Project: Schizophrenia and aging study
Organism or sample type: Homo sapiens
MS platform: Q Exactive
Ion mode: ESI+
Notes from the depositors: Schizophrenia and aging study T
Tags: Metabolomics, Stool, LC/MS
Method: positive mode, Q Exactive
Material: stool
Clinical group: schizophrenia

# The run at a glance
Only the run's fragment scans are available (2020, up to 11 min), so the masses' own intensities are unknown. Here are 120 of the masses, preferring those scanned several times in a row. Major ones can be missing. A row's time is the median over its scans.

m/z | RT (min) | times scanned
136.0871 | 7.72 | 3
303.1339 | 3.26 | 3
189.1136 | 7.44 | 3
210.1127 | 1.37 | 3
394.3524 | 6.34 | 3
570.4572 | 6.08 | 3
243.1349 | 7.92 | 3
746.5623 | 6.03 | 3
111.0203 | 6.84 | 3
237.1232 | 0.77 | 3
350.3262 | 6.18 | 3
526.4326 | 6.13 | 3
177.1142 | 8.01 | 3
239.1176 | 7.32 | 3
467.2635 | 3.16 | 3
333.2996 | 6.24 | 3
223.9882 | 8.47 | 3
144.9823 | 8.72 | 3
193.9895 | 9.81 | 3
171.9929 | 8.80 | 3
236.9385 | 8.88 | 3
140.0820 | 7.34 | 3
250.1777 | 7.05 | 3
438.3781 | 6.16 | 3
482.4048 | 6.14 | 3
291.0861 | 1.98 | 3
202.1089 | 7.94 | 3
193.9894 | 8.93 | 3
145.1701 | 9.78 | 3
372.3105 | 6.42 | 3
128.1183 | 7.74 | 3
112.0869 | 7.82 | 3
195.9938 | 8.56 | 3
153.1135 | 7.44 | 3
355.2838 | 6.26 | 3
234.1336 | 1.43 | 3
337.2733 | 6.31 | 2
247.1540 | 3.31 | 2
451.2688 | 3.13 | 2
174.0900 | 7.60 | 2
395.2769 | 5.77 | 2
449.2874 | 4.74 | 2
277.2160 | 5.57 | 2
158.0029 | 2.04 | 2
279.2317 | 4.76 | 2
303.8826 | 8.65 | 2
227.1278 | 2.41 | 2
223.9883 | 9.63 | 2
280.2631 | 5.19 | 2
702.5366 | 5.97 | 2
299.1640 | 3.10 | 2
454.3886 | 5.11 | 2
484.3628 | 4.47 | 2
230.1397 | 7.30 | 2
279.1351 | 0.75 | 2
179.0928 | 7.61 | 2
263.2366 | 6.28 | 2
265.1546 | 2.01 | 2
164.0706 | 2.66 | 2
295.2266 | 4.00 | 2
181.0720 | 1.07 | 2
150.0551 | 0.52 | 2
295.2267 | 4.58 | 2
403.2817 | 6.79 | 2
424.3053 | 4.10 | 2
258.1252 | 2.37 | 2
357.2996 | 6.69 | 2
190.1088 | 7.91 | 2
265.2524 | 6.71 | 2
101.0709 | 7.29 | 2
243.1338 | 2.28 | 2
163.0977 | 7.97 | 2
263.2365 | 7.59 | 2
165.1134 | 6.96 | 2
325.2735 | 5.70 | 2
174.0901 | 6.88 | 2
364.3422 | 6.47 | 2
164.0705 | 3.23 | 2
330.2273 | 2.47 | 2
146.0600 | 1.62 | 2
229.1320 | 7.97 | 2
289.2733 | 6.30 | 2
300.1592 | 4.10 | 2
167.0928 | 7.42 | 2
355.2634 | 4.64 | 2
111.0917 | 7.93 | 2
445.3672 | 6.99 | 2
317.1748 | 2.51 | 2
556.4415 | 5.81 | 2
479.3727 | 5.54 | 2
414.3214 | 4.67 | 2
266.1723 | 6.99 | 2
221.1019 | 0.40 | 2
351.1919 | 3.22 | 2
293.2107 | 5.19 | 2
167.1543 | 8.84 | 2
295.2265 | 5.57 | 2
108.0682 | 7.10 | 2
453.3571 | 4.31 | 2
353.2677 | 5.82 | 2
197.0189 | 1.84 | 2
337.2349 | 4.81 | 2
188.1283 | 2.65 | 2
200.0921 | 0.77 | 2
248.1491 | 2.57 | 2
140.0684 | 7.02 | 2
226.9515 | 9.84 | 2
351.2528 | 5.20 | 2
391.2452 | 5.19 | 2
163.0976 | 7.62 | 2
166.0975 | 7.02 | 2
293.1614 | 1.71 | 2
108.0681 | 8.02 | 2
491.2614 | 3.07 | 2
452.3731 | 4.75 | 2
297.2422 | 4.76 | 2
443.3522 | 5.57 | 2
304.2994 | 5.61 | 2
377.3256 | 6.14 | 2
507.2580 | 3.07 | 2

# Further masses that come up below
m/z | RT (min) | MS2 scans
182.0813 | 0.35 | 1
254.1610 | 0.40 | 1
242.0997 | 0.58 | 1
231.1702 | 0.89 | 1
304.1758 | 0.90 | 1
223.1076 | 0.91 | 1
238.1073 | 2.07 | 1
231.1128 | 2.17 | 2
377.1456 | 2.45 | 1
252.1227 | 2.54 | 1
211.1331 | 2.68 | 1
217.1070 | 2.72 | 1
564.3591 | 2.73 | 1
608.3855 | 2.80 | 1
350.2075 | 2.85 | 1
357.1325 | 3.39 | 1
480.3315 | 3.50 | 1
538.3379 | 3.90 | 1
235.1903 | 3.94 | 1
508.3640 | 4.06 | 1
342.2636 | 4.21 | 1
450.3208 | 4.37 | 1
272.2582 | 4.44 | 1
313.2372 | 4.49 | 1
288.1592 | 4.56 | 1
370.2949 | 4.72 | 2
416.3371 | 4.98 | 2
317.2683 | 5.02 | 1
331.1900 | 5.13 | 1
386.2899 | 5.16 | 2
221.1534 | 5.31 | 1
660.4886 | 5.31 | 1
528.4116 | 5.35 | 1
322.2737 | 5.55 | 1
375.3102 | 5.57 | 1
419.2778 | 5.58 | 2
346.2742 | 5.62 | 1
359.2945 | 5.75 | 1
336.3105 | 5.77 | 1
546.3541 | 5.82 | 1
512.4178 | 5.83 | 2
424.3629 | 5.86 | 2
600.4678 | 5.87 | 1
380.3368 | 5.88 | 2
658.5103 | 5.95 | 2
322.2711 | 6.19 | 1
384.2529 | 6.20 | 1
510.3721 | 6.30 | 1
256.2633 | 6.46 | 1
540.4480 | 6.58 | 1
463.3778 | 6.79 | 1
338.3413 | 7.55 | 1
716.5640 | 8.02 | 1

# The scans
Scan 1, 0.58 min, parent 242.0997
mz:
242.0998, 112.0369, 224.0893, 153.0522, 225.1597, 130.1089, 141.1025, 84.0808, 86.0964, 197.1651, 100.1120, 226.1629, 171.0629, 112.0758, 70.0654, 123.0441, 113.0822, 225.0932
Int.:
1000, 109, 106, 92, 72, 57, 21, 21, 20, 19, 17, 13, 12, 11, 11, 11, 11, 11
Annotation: [M+Na]+ of C9H17NO5, probably pantothenic acid, CC(C)(CO)C(O)C(=O)NCCC(=O)O. Confidence 0.74. Class: Organooxygen compounds.
Assigned peaks:
- m/z 242.0998 precursor
- m/z 224.0893 C9H15NNaO4+
- m/z 171.0629 C6H12NaO4+
- m/z 153.0522 C6H10NaO3+
- m/z 123.0441 C7H7O2+
- m/z 112.0758 C6H10NO+
- m/z 112.0369 C3H7NNaO2+
- m/z 100.1120 C6H14N+
- m/z 86.0964 C5H12N+
- m/z 84.0808 C5H10N+
- m/z 70.0654 C4H8N+
Candidates for C9H17NO5 [M+Na]+, with the chance of each:
- pantothenic acid, CC(C)(CO)C(O)C(=O)NCCC(=O)O (74%)
- 3-[(2,4-dihydroxy-4-methylpentanoyl)amino]propanoic acid, CC(C)(O)CC(O)C(=O)NCCC(=O)O (6%)
- CC(C)(CO)C(O)C(=O)OCCC(N)=O (5%)
- none of these (15%)

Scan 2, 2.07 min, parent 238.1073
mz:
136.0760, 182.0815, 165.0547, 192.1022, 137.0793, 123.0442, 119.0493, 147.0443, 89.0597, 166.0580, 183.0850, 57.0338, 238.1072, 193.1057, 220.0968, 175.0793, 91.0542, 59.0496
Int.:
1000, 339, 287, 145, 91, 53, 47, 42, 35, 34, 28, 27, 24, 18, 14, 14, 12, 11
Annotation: C12H15NO4, [M+H]+, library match (level 2). SMILES CCC(=O)NC(Cc1ccc(O)cc1)C(=O)O.
Assigned peaks:
- m/z 238.1072 precursor
- m/z 220.0968 C12H14NO3+
- m/z 192.1022 C11H14NO2+
- m/z 182.0815 C9H12NO3+ (*NC(Cc1ccc(O)cc1)C(=O)O)
- m/z 165.0547 C9H9O3+ (*C(Cc1ccc(O)cc1)C(=O)O)
- m/z 147.0443 C9H7O2+
- m/z 136.0760 C8H10NO+ tyrosine immonium
- m/z 123.0442 C7H7O2+
- m/z 119.0493 C8H7O+
- m/z 91.0542 C7H7+ benzyl/tropylium
- m/z 89.0597 C4H9O2+
- m/z 57.0338 C3H5O+

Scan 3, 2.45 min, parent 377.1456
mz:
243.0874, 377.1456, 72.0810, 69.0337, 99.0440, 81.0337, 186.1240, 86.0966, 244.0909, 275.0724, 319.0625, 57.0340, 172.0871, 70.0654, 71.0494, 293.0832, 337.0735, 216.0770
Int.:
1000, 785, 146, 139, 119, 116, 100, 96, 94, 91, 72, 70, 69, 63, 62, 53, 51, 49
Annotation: C17H20N4O6, [M+H]+: Riboflavin or an isomer (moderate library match). C(O)(Cn1c2nc(=O)[nH]c(=O)c-2nc2cc(C)c(C)cc21)C(O)C(O)CO.
Assigned peaks:
- m/z 377.1456 precursor
- m/z 243.0874 C12H11N4O2+
- m/z 216.0770 C11H10N3O2+
- m/z 172.0871 C10H10N3+
- m/z 99.0440 C5H7O2+
- m/z 81.0337 C5H5O+
- m/z 71.0494 C4H7O+
- m/z 69.0337 C4H5O+
- m/z 57.0340 C3H5O+

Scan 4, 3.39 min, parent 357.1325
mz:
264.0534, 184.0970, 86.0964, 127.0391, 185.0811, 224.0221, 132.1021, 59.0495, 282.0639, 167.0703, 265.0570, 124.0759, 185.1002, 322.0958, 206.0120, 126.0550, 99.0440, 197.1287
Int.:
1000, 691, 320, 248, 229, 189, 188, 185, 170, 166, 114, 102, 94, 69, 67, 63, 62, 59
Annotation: C12H21NO8S, seen as [M+NH4]+. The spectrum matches topiramate, CC1(C)OC2COC3(COS(N)(=O)=O)OC(C)(C)OC3C2O1 (MSI level 2). Stereochemistry is not determined.
Assigned peaks:
- m/z 322.0958 C12H20NO7S+
- m/z 282.0639 C9H16NO7S+
- m/z 264.0534 C9H14NO6S+
- m/z 224.0221 C6H10NO6S+
- m/z 185.0811 C9H13O4+
- m/z 184.0970 C9H14NO3+
- m/z 167.0703 C9H11O3+
- m/z 127.0391 C6H7O3+
- m/z 126.0550 C6H8NO2+
- m/z 124.0759 C7H10NO+
- m/z 99.0440 C5H7O2+
- m/z 59.0495 C3H7O+

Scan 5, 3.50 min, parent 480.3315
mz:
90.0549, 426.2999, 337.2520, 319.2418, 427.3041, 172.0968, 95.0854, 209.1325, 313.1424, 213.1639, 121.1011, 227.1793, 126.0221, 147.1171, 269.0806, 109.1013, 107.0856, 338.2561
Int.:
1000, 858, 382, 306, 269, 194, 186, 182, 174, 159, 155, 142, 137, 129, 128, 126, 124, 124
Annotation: Ala-CA, CC(NC(=O)CCC(C)C1CCC2C3C(O)CC4CC(O)CCC4(C)C3CC(O)C12C)C(=O)O or a close isomer (C27H45NO6, [M+H]+). Confidence 0.91. Class: Steroids and steroid derivatives.
Assigned peaks:
- m/z 426.2999 C27H40NO3+
- m/z 337.2520 C24H33O+
- m/z 319.2418 C24H31+
- m/z 227.1793 C17H23+
- m/z 213.1639 C16H21+
- m/z 209.1325 C16H17+
- m/z 172.0968 C8H14NO3+
- m/z 147.1171 C11H15+
- m/z 121.1011 C9H13+
- m/z 109.1013 C8H13+
- m/z 107.0856 C8H11+
- m/z 95.0854 C7H11+
- m/z 90.0549 C3H8NO2+
Candidates for C27H45NO6 [M+H]+, with the chance of each:
- Ala-CA, CC(NC(=O)CCC(C)C1CCC2C3C(O)CC4CC(O)CCC4(C)C3CC(O)C12C)C(=O)O (17%)
- CC(CCC(=O)NCCC(=O)O)C1CCC2C3C(O)CC4CC(O)CCC4(C)C3CC(O)C12C (3%)
- none of these (80%)

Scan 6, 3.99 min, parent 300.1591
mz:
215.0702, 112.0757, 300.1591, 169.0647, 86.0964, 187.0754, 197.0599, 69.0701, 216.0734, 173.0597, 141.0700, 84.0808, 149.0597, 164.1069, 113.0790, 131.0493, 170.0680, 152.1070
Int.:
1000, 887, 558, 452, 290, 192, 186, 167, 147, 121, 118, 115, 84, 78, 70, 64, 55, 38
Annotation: Tentatively O=C(C=CC=CC=Cc1ccc(O)c(O)c1)N1CCCCC1 (C18H21NO3, [M+H]+). Confidence 0.56.
Assigned peaks:
- m/z 300.1591 precursor
- m/z 215.0702 C13H11O3+
- m/z 197.0599 C13H9O2+
- m/z 187.0754 C12H11O2+
- m/z 173.0597 C11H9O2+
- m/z 169.0647 C12H9O+
- m/z 164.1069 C10H14NO+
- m/z 149.0597 C9H9O2+
- m/z 141.0700 C11H9+
- m/z 131.0493 C9H7O+
- m/z 112.0757 C6H10NO+
- m/z 86.0964 C5H12N+
- m/z 84.0808 C5H10N+
- m/z 69.0701 C5H9+
Candidates for C18H21NO3 [M+H]+, with the chance of each:
- O=C(C=CC=CC=Cc1ccc(O)c(O)c1)N1CCCCC1 (56%)
- none of these (44%)

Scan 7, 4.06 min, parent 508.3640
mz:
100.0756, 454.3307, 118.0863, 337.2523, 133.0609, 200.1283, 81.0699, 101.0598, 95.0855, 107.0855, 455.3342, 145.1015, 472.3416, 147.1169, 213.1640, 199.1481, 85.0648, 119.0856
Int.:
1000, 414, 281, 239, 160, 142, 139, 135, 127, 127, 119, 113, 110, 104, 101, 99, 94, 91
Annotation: Tentatively Val-CA, CC(C)C(NC(=O)CCC(C)C1CCC2C3C(O)CC4CC(O)CCC4(C)C3CC(O)C12C)C(=O)O or a related isomer (C29H49NO6, [M+H]+). Confidence 0.69. Class: Steroids and steroid derivatives.
Assigned peaks:
- m/z 472.3416 C29H46NO4+
- m/z 454.3307 C29H44NO3+
- m/z 213.1640 C16H21+
- m/z 200.1283 C10H18NO3+
- m/z 199.1481 C15H19+
- m/z 147.1169 C11H15+
- m/z 145.1015 C11H13+
- m/z 119.0856 C9H11+
- m/z 118.0863 C5H12NO2+
- m/z 107.0855 C8H11+
- m/z 101.0598 C5H9O2+
- m/z 100.0756 C5H10NO+
- m/z 95.0855 C7H11+
- m/z 85.0648 C5H9O+
- m/z 81.0699 C6H9+

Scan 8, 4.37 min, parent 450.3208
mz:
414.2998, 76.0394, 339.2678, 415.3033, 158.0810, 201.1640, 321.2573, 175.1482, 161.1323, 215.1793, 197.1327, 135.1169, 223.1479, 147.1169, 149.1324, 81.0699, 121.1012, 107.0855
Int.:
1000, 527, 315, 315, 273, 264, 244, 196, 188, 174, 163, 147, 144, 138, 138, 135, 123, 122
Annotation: Level 3: C26H43NO5 | [M+H]+ | Glycoursodeoxycholic acid or isomer | CC(CCC(=O)NCC(=O)O)C1CCC2C3C(O)CC4CC(O)CCC4(C)C3CCC12C Alternative with the same formula: glycodeoxycholic acid (CC(CCC(=O)NCC(=O)O)C1CCC2C3CCC4CC(O)CCC4(C)C3CC(O)C12C). Belongs to Lipids and lipid-like molecules / Steroids and steroid derivatives.
Assigned peaks:
- m/z 414.2998 C26H40NO3+
- m/z 339.2678 C24H35O+
- m/z 321.2573 C24H33+
- m/z 215.1793 C16H23+
- m/z 201.1640 C15H21+
- m/z 197.1327 C15H17+
- m/z 175.1482 C13H19+
- m/z 161.1323 C12H17+
- m/z 158.0810 C7H12NO3+
- m/z 149.1324 C11H17+
- m/z 147.1169 C11H15+
- m/z 135.1169 C10H15+
- m/z 121.1012 C9H13+
- m/z 107.0855 C8H11+
- m/z 81.0699 C6H9+
- m/z 76.0394 C2H6NO2+

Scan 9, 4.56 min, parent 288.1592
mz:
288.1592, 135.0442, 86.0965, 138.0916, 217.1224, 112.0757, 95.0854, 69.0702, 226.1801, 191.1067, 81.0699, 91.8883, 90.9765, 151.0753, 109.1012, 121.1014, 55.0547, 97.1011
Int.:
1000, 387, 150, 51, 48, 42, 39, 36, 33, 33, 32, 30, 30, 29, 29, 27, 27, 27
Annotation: Tentatively Piperanine, O=C(C=CCCc1ccc2c(c1)OCO2)N1CCCCC1 (C17H21NO3, [M+H]+). Confidence 0.66. Class: Benzodioxoles.
Assigned peaks:
- m/z 288.1592 precursor
- m/z 217.1224 C14H17O2+
- m/z 191.1067 C12H15O2+
- m/z 151.0753 C9H11O2+
- m/z 138.0916 C8H12NO+
- m/z 135.0442 C8H7O2+
- m/z 121.1014 C9H13+
- m/z 112.0757 C6H10NO+
- m/z 109.1012 C8H13+
- m/z 97.1011 C7H13+
- m/z 95.0854 C7H11+
- m/z 86.0965 C5H12N+
- m/z 81.0699 C6H9+
- m/z 69.0702 C5H9+
- m/z 55.0547 C4H7+
Candidates for C17H21NO3 [M+H]+, with the chance of each:
- Piperanine, O=C(C=CCCc1ccc2c(c1)OCO2)N1CCCCC1 (66%)
- none of these (34%)

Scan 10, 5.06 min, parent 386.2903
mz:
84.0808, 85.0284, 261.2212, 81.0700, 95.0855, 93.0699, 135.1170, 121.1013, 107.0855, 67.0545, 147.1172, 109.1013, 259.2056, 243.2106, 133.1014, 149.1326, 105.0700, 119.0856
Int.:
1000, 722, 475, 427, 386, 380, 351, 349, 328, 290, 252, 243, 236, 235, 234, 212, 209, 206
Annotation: [M+H]+ of CAR 14:1;O, C21H39NO5 (rule-based lipid annotation). Only the carbons, unsaturation and extra oxygens of the chain are known.
Assigned peaks:
- m/z 261.2212 C18H29O+
- m/z 259.2056 C18H27O+
- m/z 243.2106 C18H27+
- m/z 149.1326 C11H17+
- m/z 147.1172 C11H15+
- m/z 135.1170 C10H15+
- m/z 133.1014 C10H13+
- m/z 121.1013 C9H13+
- m/z 119.0856 C9H11+
- m/z 109.1013 C8H13+
- m/z 107.0855 C8H11+
- m/z 105.0700 C8H9+
- m/z 95.0855 C7H11+
- m/z 93.0699 C7H9+
- m/z 85.0284 C4H5O2+
- m/z 84.0808 C5H10N+
- m/z 81.0700 C6H9+
- m/z 67.0545 C5H7+

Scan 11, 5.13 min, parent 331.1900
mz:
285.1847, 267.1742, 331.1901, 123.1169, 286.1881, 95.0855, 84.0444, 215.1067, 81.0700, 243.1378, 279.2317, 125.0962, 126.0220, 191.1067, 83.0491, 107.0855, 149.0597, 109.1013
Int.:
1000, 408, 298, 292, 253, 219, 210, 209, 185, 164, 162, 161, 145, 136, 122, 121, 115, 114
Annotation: Tentatively Carnosol, CC(C)c1cc2c(c(O)c1O)C13CCCC(C)(C)C1CC2OC3=O or a related isomer (C20H26O4, [M+H]+). Confidence 0.58.
Assigned peaks:
- m/z 331.1901 precursor
- m/z 285.1847 C19H25O2+
- m/z 267.1742 C19H23O+
- m/z 243.1378 C16H19O2+
- m/z 215.1067 C14H15O2+
- m/z 191.1067 C12H15O2+
- m/z 149.0597 C9H9O2+
- m/z 125.0962 C8H13O+
- m/z 123.1169 C9H15+
- m/z 109.1013 C8H13+
- m/z 107.0855 C8H11+
- m/z 95.0855 C7H11+
- m/z 83.0491 C5H7O+
- m/z 81.0700 C6H9+
Candidates for C20H26O4 [M+H]+, with the chance of each:
- Carnosol, CC(C)c1cc2c(c(O)c1O)C13CCCC(C)(C)C1CC2OC3=O (34%)
- CC(C)c1cc(O)c2c(c1O)C1CC3C(C)(C)CCCC23C(=O)O1 (15%)
- CC(C)c1cc2c(c(O)c1O)C1(C(=O)O)CCCC3(C)CC31CC2 (6%)
- CC(C)c1cc2c(c(O)c1O)C1C3CCC(C)(C)C1CC2OC3=O (5%)
- CC(C)C1=CC(=O)C2=C(CCC3C(C)(C)CCCC23C(=O)O)C1=O (3%)
- none of these (37%)

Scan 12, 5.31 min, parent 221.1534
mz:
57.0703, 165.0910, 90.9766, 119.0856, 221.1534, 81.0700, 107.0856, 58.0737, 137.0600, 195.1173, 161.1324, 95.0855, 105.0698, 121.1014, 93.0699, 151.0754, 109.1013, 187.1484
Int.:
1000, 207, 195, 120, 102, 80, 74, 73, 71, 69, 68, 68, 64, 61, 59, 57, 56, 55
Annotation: Tentatively 2,6-Di-tert-butyl-1,4-benzoquinone, CC(C)(C)C1=CC(=O)C=C(C(C)(C)C)C1=O (C14H20O2, [M+H]+). Confidence 0.56.
Assigned peaks:
- m/z 221.1534 precursor
- m/z 165.0910 C10H13O2+
- m/z 161.1324 C12H17+
- m/z 151.0754 C9H11O2+
- m/z 137.0600 C8H9O2+
- m/z 121.1014 C9H13+
- m/z 119.0856 C9H11+
- m/z 109.1013 C8H13+
- m/z 107.0856 C8H11+
- m/z 105.0698 C8H9+
- m/z 95.0855 C7H11+
- m/z 93.0699 C7H9+
- m/z 81.0700 C6H9+
- m/z 57.0703 C4H9+
Candidates for C14H20O2 [M+H]+, with the chance of each:
- 2,6-Di-tert-butyl-1,4-benzoquinone, CC(C)(C)C1=CC(=O)C=C(C(C)(C)C)C1=O (56%)
- CC(C)(C)C1=CC(=O)C(C(C)(C)C)=CC1=O (13%)
- 3,5-Di-tert-butyl-o-benzoquinone, CC(C)(C)C1=CC(=O)C(=O)C(C(C)(C)C)=C1 (5%)
- none of these (26%)

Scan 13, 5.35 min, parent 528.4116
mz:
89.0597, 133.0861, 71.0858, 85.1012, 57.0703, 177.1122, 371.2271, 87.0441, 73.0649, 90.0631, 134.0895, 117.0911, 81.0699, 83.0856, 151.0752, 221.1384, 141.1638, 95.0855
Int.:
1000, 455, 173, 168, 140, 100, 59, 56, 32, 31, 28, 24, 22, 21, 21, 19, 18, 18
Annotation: Likely CCCCCCCCCCOCCOCCOCCOCCOCCOCCOCCOCCO or a close isomer (C26H54O9, [M+NH4]+). Confidence 0.71.
Assigned peaks:
- m/z 371.2271 C16H35O9+
- m/z 177.1122 C8H17O4+
- m/z 133.0861 C6H13O3+
- m/z 89.0597 C4H9O2+
- m/z 87.0441 C4H7O2+
- m/z 85.1012 C6H13+
- m/z 71.0858 C5H11+
- m/z 57.0703 C4H9+

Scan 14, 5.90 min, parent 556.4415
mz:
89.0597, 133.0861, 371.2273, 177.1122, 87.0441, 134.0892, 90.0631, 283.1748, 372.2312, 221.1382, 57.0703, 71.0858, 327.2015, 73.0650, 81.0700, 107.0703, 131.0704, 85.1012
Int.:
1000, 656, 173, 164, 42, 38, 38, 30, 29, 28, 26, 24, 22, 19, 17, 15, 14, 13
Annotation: Likely Octaethylene glycol monododecyl ether, CCCCCCCCCCCCOCCOCCOCCOCCOCCOCCOCCOCCO or a close isomer (C28H58O9, [M+NH4]+). Confidence 0.74.
Assigned peaks:
- m/z 371.2273 C16H35O9+
- m/z 177.1122 C8H17O4+
- m/z 133.0861 C6H13O3+
- m/z 89.0597 C4H9O2+
- m/z 87.0441 C4H7O2+

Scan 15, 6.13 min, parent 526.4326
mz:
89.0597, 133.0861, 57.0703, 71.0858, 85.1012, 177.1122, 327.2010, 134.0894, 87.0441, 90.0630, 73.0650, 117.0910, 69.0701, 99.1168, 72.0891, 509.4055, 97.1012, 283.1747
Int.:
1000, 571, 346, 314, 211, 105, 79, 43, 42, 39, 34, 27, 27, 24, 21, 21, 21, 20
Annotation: Tentatively CCCCCCCCCCCCCOCCOCCOCCOCCOCCOCCOCCO or a related isomer (C27H56O8, [M+NH4]+). Confidence 0.69. Class: Organooxygen compounds.
Assigned peaks:
- m/z 327.2010 C14H31O8+
- m/z 87.0441 C4H7O2+
- m/z 85.1012 C6H13+
- m/z 71.0858 C5H11+
- m/z 57.0703 C4H9+

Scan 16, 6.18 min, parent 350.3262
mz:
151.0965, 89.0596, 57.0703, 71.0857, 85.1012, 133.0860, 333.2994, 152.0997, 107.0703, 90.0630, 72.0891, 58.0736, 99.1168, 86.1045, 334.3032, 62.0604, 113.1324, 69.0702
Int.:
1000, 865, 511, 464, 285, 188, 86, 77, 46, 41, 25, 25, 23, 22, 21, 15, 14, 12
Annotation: Tentatively 2-[2-(2-tridecoxyethoxy)ethoxy]ethanol, CCCCCCCCCCCCCOCCOCCOCCO or a related isomer (C19H40O4, [M+NH4]+). Confidence 0.59. Class: Organooxygen compounds.
Assigned peaks:
- m/z 333.2994 C19H41O4+
- m/z 151.0965 C6H15O4+
- m/z 107.0703 C4H11O3+
- m/z 85.1012 C6H13+
- m/z 71.0857 C5H11+
- m/z 57.0703 C4H9+

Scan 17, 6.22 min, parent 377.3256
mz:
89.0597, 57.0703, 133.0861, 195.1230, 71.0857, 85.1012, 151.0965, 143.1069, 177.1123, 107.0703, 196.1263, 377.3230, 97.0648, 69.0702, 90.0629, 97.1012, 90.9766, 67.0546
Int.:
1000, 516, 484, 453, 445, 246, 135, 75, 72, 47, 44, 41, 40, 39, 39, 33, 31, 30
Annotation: Tentatively 2-[2-[2-(2-tridecoxyethoxy)ethoxy]ethoxy]ethanol, CCCCCCCCCCCCCOCCOCCOCCOCCO or a related isomer (C21H44O5, [M+H]+). Confidence 0.57.
Assigned peaks:
- m/z 377.3230 precursor
- m/z 195.1230 C8H19O5+
- m/z 151.0965 C6H15O4+
- m/z 143.1069 C8H15O2+
- m/z 107.0703 C4H11O3+
- m/z 85.1012 C6H13+
- m/z 71.0857 C5H11+
- m/z 57.0703 C4H9+

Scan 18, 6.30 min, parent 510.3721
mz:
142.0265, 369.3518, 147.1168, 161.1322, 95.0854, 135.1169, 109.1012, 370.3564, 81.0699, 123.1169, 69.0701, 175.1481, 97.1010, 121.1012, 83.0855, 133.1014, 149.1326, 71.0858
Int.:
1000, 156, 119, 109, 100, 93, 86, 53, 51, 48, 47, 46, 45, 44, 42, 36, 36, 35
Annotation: [M+H]+ of C29H52NO4P; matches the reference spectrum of CC(C)CCCC(C)C1CCC2C3CC=C4CC(OP(=O)(O)OCCN)CCC4(C)C3CCC12C.
Assigned peaks:
- m/z 369.3518 C27H45+ (*C1CCC2(C)C(=CCC3C2CCC2(C)C(C(C)CCCC(C)C)CCC32)C1)
- m/z 175.1481 C13H19+
- m/z 161.1322 C12H17+
- m/z 149.1326 C11H17+
- m/z 147.1168 C11H15+
- m/z 142.0265 C2H9NO4P+
- m/z 135.1169 C10H15+
- m/z 133.1014 C10H13+
- m/z 123.1169 C9H15+
- m/z 121.1012 C9H13+
- m/z 109.1012 C8H13+
- m/z 97.1010 C7H13+
- m/z 95.0854 C7H11+
- m/z 83.0855 C6H11+
- m/z 81.0699 C6H9+
- m/z 71.0858 C5H11+ (*CCC(C)C)
- m/z 69.0701 C5H9+

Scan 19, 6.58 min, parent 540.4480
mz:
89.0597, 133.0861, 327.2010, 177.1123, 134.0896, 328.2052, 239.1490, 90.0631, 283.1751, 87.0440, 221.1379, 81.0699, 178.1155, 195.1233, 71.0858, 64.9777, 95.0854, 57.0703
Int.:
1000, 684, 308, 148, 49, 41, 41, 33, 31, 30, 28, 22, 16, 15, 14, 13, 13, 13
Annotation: Tentatively CCCCCCCCCCCCCCOCCOCCOCCOCCOCCOCCOCCO or a related isomer (C28H58O8, [M+NH4]+). Confidence 0.60. Class: Organooxygen compounds.
Assigned peaks:
- m/z 327.2010 C14H31O8+
- m/z 239.1490 C10H23O6+

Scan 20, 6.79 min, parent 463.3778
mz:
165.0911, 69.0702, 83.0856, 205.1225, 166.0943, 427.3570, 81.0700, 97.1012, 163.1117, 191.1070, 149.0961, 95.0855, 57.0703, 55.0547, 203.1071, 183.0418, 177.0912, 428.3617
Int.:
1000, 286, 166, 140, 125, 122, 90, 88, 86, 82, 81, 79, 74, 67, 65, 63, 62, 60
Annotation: Tentatively Cc1c(C)c2c(c(C)c1O)CCC(C)(CCCC(C)CCCC(C)(O)CCCC(C)(C)O)O2 or a related isomer (C29H50O4, [M+H]+). Confidence 0.51.
Assigned peaks:
- m/z 427.3570 C29H47O2+
- m/z 205.1225 C13H17O2+
- m/z 203.1071 C13H15O2+
- m/z 191.1070 C12H15O2+
- m/z 177.0912 C11H13O2+
- m/z 165.0911 C10H13O2+
- m/z 163.1117 C11H15O+
- m/z 149.0961 C10H13O+
- m/z 97.1012 C7H13+
- m/z 95.0855 C7H11+
- m/z 83.0856 C6H11+
- m/z 81.0700 C6H9+
- m/z 69.0702 C5H9+
- m/z 57.0703 C4H9+
- m/z 55.0547 C4H7+
Candidates for C29H50O4 [M+H]+, with the chance of each:
- Cc1c(C)c2c(c(C)c1O)CCC(C)(CCCC(C)CCCC(C)(O)CCCC(C)(C)O)O2 (15%)
- Cc1c(C)c2c(c(C)c1O)CCC(C)(CCCC(C)CC(O)CC(C)CCCC(C)(C)O)O2 (5%)
- none of these (80%)

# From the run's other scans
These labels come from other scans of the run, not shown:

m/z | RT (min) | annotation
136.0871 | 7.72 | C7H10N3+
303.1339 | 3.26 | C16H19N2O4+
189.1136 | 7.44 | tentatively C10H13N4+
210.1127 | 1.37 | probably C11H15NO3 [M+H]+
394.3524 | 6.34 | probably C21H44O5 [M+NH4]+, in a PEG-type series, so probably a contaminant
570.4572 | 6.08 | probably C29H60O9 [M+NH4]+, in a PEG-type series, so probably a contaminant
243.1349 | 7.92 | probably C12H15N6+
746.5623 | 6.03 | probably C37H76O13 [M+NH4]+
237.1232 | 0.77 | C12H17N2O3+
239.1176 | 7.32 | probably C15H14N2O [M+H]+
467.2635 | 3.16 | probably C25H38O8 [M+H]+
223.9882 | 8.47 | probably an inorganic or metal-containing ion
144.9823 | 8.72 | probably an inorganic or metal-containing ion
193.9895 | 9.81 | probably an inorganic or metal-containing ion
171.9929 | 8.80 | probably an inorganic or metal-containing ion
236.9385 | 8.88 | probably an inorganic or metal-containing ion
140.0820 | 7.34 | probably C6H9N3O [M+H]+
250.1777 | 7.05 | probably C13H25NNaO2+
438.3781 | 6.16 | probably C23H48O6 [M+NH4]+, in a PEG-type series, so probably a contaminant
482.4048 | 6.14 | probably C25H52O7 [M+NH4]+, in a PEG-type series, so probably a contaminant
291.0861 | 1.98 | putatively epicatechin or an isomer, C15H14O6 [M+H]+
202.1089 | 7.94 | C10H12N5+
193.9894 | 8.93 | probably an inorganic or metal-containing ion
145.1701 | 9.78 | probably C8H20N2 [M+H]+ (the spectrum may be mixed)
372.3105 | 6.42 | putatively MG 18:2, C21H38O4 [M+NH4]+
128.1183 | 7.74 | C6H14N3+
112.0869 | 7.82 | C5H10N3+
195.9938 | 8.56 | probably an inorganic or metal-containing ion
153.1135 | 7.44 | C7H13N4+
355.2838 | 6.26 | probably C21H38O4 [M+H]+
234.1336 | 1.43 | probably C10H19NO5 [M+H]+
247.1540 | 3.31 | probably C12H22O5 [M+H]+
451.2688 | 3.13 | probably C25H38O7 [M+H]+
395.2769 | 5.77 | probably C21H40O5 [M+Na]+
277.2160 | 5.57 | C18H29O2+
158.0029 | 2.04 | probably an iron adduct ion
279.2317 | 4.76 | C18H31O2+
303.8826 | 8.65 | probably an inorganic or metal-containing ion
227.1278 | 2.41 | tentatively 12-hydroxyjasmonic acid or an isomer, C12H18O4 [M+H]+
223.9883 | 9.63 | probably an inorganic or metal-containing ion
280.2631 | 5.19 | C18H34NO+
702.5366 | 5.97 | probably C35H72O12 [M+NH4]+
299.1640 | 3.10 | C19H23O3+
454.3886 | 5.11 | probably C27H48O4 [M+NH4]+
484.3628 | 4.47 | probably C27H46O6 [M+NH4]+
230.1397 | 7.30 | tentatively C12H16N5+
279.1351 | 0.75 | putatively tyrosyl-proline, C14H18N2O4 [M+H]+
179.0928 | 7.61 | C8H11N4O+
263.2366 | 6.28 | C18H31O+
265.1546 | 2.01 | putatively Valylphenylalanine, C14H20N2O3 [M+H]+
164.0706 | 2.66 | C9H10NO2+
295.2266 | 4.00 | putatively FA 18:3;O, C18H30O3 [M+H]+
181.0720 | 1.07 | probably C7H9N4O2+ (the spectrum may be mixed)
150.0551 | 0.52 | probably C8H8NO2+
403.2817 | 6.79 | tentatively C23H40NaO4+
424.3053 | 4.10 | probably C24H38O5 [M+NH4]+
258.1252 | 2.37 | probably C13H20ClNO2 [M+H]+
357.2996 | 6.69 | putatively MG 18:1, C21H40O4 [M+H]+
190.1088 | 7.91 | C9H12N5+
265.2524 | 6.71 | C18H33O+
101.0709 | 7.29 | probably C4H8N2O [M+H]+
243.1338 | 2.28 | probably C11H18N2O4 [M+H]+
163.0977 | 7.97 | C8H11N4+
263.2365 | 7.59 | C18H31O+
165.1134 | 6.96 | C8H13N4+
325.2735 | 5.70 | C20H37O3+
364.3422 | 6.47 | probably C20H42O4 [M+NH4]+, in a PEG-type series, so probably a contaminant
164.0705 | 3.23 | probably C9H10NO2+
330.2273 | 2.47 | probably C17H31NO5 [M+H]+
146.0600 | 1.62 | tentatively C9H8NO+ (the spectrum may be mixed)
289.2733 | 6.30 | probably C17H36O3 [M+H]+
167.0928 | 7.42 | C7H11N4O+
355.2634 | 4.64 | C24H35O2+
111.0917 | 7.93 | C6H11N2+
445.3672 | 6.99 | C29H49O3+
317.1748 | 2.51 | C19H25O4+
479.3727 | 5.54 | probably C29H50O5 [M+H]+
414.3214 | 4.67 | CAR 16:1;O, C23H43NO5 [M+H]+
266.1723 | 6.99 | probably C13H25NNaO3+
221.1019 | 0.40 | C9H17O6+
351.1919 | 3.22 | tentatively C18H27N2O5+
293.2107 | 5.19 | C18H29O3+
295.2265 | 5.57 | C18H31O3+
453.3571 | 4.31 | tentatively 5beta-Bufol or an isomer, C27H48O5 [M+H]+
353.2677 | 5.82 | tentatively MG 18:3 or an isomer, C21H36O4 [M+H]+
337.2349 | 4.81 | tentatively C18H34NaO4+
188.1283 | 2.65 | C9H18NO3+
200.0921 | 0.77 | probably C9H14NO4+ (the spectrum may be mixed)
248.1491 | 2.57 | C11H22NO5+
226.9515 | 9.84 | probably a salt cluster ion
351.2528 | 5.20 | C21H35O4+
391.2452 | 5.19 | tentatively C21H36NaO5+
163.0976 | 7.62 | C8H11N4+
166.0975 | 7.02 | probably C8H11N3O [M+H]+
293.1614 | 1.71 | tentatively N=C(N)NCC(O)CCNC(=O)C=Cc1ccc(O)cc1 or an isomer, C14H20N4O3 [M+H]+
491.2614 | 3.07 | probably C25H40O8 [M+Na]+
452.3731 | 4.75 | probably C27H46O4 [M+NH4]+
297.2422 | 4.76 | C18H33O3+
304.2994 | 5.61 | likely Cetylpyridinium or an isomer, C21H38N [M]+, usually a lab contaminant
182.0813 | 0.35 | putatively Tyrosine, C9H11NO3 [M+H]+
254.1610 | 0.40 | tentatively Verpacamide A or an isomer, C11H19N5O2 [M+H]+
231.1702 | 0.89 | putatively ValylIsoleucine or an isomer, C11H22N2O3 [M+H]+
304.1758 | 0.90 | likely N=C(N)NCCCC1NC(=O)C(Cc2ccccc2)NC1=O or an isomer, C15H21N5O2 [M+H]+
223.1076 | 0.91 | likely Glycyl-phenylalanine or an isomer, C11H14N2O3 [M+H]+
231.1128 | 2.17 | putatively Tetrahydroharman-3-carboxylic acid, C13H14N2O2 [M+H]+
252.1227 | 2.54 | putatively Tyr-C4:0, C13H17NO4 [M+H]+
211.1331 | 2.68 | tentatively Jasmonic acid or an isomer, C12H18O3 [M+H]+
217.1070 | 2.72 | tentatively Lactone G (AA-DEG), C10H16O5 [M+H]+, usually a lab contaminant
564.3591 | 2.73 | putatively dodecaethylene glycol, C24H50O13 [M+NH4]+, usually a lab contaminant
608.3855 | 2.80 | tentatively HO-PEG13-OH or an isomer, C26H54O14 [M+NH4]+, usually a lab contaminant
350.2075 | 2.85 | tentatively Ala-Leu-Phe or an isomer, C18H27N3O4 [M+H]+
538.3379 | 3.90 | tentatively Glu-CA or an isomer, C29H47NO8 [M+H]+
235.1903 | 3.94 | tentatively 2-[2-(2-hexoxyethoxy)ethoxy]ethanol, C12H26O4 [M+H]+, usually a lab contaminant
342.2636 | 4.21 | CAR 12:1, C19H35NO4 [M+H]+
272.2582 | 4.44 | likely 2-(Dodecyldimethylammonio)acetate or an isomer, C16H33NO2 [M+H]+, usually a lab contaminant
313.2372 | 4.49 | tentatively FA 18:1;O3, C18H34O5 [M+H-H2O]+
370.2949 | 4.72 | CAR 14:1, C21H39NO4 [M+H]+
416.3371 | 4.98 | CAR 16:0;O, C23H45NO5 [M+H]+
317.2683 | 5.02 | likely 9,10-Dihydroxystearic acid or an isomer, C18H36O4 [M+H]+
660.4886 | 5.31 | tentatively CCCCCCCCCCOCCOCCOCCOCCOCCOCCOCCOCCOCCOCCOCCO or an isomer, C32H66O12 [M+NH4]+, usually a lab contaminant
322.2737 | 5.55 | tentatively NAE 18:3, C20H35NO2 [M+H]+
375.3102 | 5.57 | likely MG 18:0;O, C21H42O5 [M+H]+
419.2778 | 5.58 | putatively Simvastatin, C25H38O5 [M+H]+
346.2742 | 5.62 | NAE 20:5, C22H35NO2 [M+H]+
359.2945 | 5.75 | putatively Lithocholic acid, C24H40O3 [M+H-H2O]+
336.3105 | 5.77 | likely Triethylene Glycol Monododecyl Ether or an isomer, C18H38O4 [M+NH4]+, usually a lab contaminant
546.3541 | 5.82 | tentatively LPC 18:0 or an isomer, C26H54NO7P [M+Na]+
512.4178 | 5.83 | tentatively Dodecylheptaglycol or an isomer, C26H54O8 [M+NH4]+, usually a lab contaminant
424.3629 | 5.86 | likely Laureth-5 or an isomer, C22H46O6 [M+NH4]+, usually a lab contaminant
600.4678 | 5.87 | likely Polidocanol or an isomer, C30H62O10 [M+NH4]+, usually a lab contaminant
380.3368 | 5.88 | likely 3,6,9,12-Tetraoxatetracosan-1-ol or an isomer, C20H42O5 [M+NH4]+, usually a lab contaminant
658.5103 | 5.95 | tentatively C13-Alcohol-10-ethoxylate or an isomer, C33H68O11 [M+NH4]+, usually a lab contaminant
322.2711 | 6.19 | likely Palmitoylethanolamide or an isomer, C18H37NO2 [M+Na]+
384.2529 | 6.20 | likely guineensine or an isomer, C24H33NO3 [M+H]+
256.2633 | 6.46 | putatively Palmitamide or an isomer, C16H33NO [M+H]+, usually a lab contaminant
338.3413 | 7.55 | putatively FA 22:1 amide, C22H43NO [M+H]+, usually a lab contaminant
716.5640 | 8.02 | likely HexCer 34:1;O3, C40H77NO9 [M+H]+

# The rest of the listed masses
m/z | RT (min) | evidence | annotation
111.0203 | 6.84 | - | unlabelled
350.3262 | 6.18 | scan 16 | tentatively 2-[2-(2-tridecoxyethoxy)ethoxy]ethanol or an isomer, C19H40O4 [M+NH4]+, usually a lab contaminant
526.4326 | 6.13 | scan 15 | tentatively CCCCCCCCCCCCCOCCOCCOCCOCCOCCOCCOCCO or an isomer, C27H56O8 [M+NH4]+, usually a lab contaminant
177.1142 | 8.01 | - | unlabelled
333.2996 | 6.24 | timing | probably [M+H]+ of the molecule that gives 350.3262 (tentatively 2-[2-(2-tridecoxyethoxy)ethoxy]ethanol or an isomer), usually a lab contaminant
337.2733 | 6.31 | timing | probably [M+H-H2O]+ of the molecule that gives 355.2838 (C21H38O4)
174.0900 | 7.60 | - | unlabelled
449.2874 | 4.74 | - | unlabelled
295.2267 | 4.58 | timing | probably [M+H-2H2O]+ of the molecule that gives 313.2372 (tentatively FA 18:1;O3)
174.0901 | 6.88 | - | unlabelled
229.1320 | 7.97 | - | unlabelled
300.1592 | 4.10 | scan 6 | tentatively O=C(C=CC=CC=Cc1ccc(O)c(O)c1)N1CCCCC1, C18H21NO3 [M+H]+
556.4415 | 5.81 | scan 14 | likely Octaethylene glycol monododecyl ether or an isomer, C28H58O9 [M+NH4]+, usually a lab contaminant
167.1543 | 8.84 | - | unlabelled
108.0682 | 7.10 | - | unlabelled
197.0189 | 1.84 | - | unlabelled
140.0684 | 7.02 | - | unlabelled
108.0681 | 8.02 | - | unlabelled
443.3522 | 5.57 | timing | probably [M+H-2H2O]+ of the molecule that gives 479.3727 (C29H50O5)
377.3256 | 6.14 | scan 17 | tentatively 2-[2-[2-(2-tridecoxyethoxy)ethoxy]ethoxy]ethanol or an isomer, C21H44O5 [M+H]+, usually a lab contaminant
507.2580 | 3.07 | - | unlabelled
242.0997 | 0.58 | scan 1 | likely pantothenic acid, C9H17NO5 [M+Na]+
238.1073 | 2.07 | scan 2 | putatively CCC(=O)NC(Cc1ccc(O)cc1)C(=O)O, C12H15NO4 [M+H]+
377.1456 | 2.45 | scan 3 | tentatively Riboflavin or an isomer, C17H20N4O6 [M+H]+
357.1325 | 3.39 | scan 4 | putatively topiramate or an isomer, C12H21NO8S [M+NH4]+
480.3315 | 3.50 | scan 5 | Ala-CA or an isomer, C27H45NO6 [M+H]+
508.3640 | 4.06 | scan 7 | tentatively Val-CA or an isomer, C29H49NO6 [M+H]+
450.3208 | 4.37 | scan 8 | tentatively Glycoursodeoxycholic acid or an isomer, C26H43NO5 [M+H]+
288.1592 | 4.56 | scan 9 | tentatively Piperanine, C17H21NO3 [M+H]+
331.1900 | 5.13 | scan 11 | tentatively Carnosol or an isomer, C20H26O4 [M+H]+
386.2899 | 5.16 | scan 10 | CAR 14:1;O, C21H39NO5 [M+H]+
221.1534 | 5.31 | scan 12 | tentatively 2,6-Di-tert-butyl-1,4-benzoquinone, C14H20O2 [M+H]+, usually a lab contaminant
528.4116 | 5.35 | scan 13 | likely CCCCCCCCCCOCCOCCOCCOCCOCCOCCOCCOCCO or an isomer, C26H54O9 [M+NH4]+, usually a lab contaminant
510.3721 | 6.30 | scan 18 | putatively CC(C)CCCC(C)C1CCC2C3CC=C4CC(OP(=O)(O)OCCN)CCC4(C)C3CCC12C, C29H52NO4P [M+H]+
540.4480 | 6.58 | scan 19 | tentatively CCCCCCCCCCCCCCOCCOCCOCCOCCOCCOCCOCCO or an isomer, C28H58O8 [M+NH4]+, usually a lab contaminant
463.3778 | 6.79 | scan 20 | tentatively Cc1c(C)c2c(c(C)c1O)CCC(C)(CCCC(C)CCCC(C)(O)CCCC(C)(C)O)O2 or an isomer, C29H50O4 [M+H]+

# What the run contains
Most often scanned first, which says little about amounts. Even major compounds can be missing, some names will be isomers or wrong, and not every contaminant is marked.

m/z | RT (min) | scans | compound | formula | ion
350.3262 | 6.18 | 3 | tentatively 2-[2-(2-tridecoxyethoxy)ethoxy]ethanol or an isomer, usually a lab contaminant | C19H40O4 | [M+NH4]+
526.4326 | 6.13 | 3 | tentatively CCCCCCCCCCCCCOCCOCCOCCOCCOCCOCCOCCO or an isomer, usually a lab contaminant | C27H56O8 | [M+NH4]+
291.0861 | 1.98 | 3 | putatively epicatechin or an isomer | C15H14O6 | [M+H]+
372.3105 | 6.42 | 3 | putatively MG 18:2 | C21H38O4 | [M+NH4]+
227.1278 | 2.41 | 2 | tentatively 12-hydroxyjasmonic acid or an isomer | C12H18O4 | [M+H]+
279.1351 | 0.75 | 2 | putatively tyrosyl-proline | C14H18N2O4 | [M+H]+
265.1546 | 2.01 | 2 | putatively Valylphenylalanine | C14H20N2O3 | [M+H]+
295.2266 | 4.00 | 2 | putatively FA 18:3;O | C18H30O3 | [M+H]+
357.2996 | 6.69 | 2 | putatively MG 18:1 | C21H40O4 | [M+H]+
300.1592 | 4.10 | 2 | tentatively O=C(C=CC=CC=Cc1ccc(O)c(O)c1)N1CCCCC1 | C18H21NO3 | [M+H]+
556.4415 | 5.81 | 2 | likely Octaethylene glycol monododecyl ether or an isomer, usually a lab contaminant | C28H58O9 | [M+NH4]+
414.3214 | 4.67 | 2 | CAR 16:1;O | C23H43NO5 | [M+H]+
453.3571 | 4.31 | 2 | tentatively 5beta-Bufol or an isomer | C27H48O5 | [M+H]+
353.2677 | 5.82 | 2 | tentatively MG 18:3 or an isomer | C21H36O4 | [M+H]+
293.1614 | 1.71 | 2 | tentatively N=C(N)NCC(O)CCNC(=O)C=Cc1ccc(O)cc1 or an isomer | C14H20N4O3 | [M+H]+
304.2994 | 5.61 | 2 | likely Cetylpyridinium or an isomer, usually a lab contaminant | C21H38N | [M]+
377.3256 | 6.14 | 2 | tentatively 2-[2-[2-(2-tridecoxyethoxy)ethoxy]ethoxy]ethanol or an isomer, usually a lab contaminant | C21H44O5 | [M+H]+
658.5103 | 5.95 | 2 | tentatively C13-Alcohol-10-ethoxylate or an isomer, usually a lab contaminant | C33H68O11 | [M+NH4]+
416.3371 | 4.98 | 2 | CAR 16:0;O | C23H45NO5 | [M+H]+
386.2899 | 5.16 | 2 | CAR 14:1;O | C21H39NO5 | [M+H]+
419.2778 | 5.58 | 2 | putatively Simvastatin | C25H38O5 | [M+H]+
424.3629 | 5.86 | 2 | likely Laureth-5 or an isomer, usually a lab contaminant | C22H46O6 | [M+NH4]+
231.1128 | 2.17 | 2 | putatively Tetrahydroharman-3-carboxylic acid | C13H14N2O2 | [M+H]+
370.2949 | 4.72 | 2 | CAR 14:1 | C21H39NO4 | [M+H]+
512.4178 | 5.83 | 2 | tentatively Dodecylheptaglycol or an isomer, usually a lab contaminant | C26H54O8 | [M+NH4]+
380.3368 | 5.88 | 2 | likely 3,6,9,12-Tetraoxatetracosan-1-ol or an isomer, usually a lab contaminant | C20H42O5 | [M+NH4]+
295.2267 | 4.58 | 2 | tentatively FA 18:1;O3 | C18H34O5 | probably [M+H-2H2O]+
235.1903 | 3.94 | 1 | tentatively 2-[2-(2-hexoxyethoxy)ethoxy]ethanol, usually a lab contaminant | C12H26O4 | [M+H]+
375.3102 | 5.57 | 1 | likely MG 18:0;O | C21H42O5 | [M+H]+
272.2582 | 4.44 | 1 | likely 2-(Dodecyldimethylammonio)acetate or an isomer, usually a lab contaminant | C16H33NO2 | [M+H]+
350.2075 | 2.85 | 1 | tentatively Ala-Leu-Phe or an isomer | C18H27N3O4 | [M+H]+
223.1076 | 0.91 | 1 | likely Glycyl-phenylalanine or an isomer | C11H14N2O3 | [M+H]+
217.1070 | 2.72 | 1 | tentatively Lactone G (AA-DEG), usually a lab contaminant | C10H16O5 | [M+H]+
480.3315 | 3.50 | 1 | Ala-CA or an isomer | C27H45NO6 | [M+H]+
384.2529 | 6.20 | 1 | likely guineensine or an isomer | C24H33NO3 | [M+H]+
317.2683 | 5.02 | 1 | likely 9,10-Dihydroxystearic acid or an isomer | C18H36O4 | [M+H]+
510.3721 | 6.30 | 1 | putatively CC(C)CCCC(C)C1CCC2C3CC=C4CC(OP(=O)(O)OCCN)CCC4(C)C3CCC12C | C29H52NO4P | [M+H]+
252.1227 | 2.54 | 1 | putatively Tyr-C4:0 | C13H17NO4 | [M+H]+
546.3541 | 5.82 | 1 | tentatively LPC 18:0 or an isomer | C26H54NO7P | [M+Na]+
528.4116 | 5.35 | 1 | likely CCCCCCCCCCOCCOCCOCCOCCOCCOCCOCCOCCO or an isomer, usually a lab contaminant | C26H54O9 | [M+NH4]+
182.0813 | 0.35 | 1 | putatively Tyrosine | C9H11NO3 | [M+H]+
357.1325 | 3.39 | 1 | putatively topiramate or an isomer | C12H21NO8S | [M+NH4]+
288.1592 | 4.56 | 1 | tentatively Piperanine | C17H21NO3 | [M+H]+
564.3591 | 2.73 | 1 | putatively dodecaethylene glycol, usually a lab contaminant | C24H50O13 | [M+NH4]+
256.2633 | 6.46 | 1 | putatively Palmitamide or an isomer, usually a lab contaminant | C16H33NO | [M+H]+
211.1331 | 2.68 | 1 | tentatively Jasmonic acid or an isomer | C12H18O3 | [M+H]+
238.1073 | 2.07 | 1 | putatively CCC(=O)NC(Cc1ccc(O)cc1)C(=O)O | C12H15NO4 | [M+H]+
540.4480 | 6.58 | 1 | tentatively CCCCCCCCCCCCCCOCCOCCOCCOCCOCCOCCOCCO or an isomer, usually a lab contaminant | C28H58O8 | [M+NH4]+
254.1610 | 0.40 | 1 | tentatively Verpacamide A or an isomer | C11H19N5O2 | [M+H]+
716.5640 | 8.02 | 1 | likely HexCer 34:1;O3 | C40H77NO9 | [M+H]+
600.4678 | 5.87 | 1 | likely Polidocanol or an isomer, usually a lab contaminant | C30H62O10 | [M+NH4]+
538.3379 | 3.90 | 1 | tentatively Glu-CA or an isomer | C29H47NO8 | [M+H]+
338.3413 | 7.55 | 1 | putatively FA 22:1 amide, usually a lab contaminant | C22H43NO | [M+H]+
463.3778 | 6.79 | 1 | tentatively Cc1c(C)c2c(c(C)c1O)CCC(C)(CCCC(C)CCCC(C)(O)CCCC(C)(C)O)O2 or an isomer | C29H50O4 | [M+H]+
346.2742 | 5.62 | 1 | NAE 20:5 | C22H35NO2 | [M+H]+
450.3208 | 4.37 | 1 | tentatively Glycoursodeoxycholic acid or an isomer | C26H43NO5 | [M+H]+
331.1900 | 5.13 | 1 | tentatively Carnosol or an isomer | C20H26O4 | [M+H]+
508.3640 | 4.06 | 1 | tentatively Val-CA or an isomer | C29H49NO6 | [M+H]+
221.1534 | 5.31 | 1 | tentatively 2,6-Di-tert-butyl-1,4-benzoquinone, usually a lab contaminant | C14H20O2 | [M+H]+
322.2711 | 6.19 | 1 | likely Palmitoylethanolamide or an isomer | C18H37NO2 | [M+Na]+
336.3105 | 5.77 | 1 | likely Triethylene Glycol Monododecyl Ether or an isomer, usually a lab contaminant | C18H38O4 | [M+NH4]+
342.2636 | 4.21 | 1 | CAR 12:1 | C19H35NO4 | [M+H]+
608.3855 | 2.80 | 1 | tentatively HO-PEG13-OH or an isomer, usually a lab contaminant | C26H54O14 | [M+NH4]+
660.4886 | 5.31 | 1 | tentatively CCCCCCCCCCOCCOCCOCCOCCOCCOCCOCCOCCOCCOCCOCCO or an isomer, usually a lab contaminant | C32H66O12 | [M+NH4]+
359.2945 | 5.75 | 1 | putatively Lithocholic acid | C24H40O3 | [M+H-H2O]+
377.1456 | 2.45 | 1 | tentatively Riboflavin or an isomer | C17H20N4O6 | [M+H]+
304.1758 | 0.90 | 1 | likely N=C(N)NCCCC1NC(=O)C(Cc2ccccc2)NC1=O or an isomer | C15H21N5O2 | [M+H]+
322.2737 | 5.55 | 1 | tentatively NAE 18:3 | C20H35NO2 | [M+H]+
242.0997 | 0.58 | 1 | likely pantothenic acid | C9H17NO5 | [M+Na]+
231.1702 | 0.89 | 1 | putatively ValylIsoleucine or an isomer | C11H22N2O3 | [M+H]+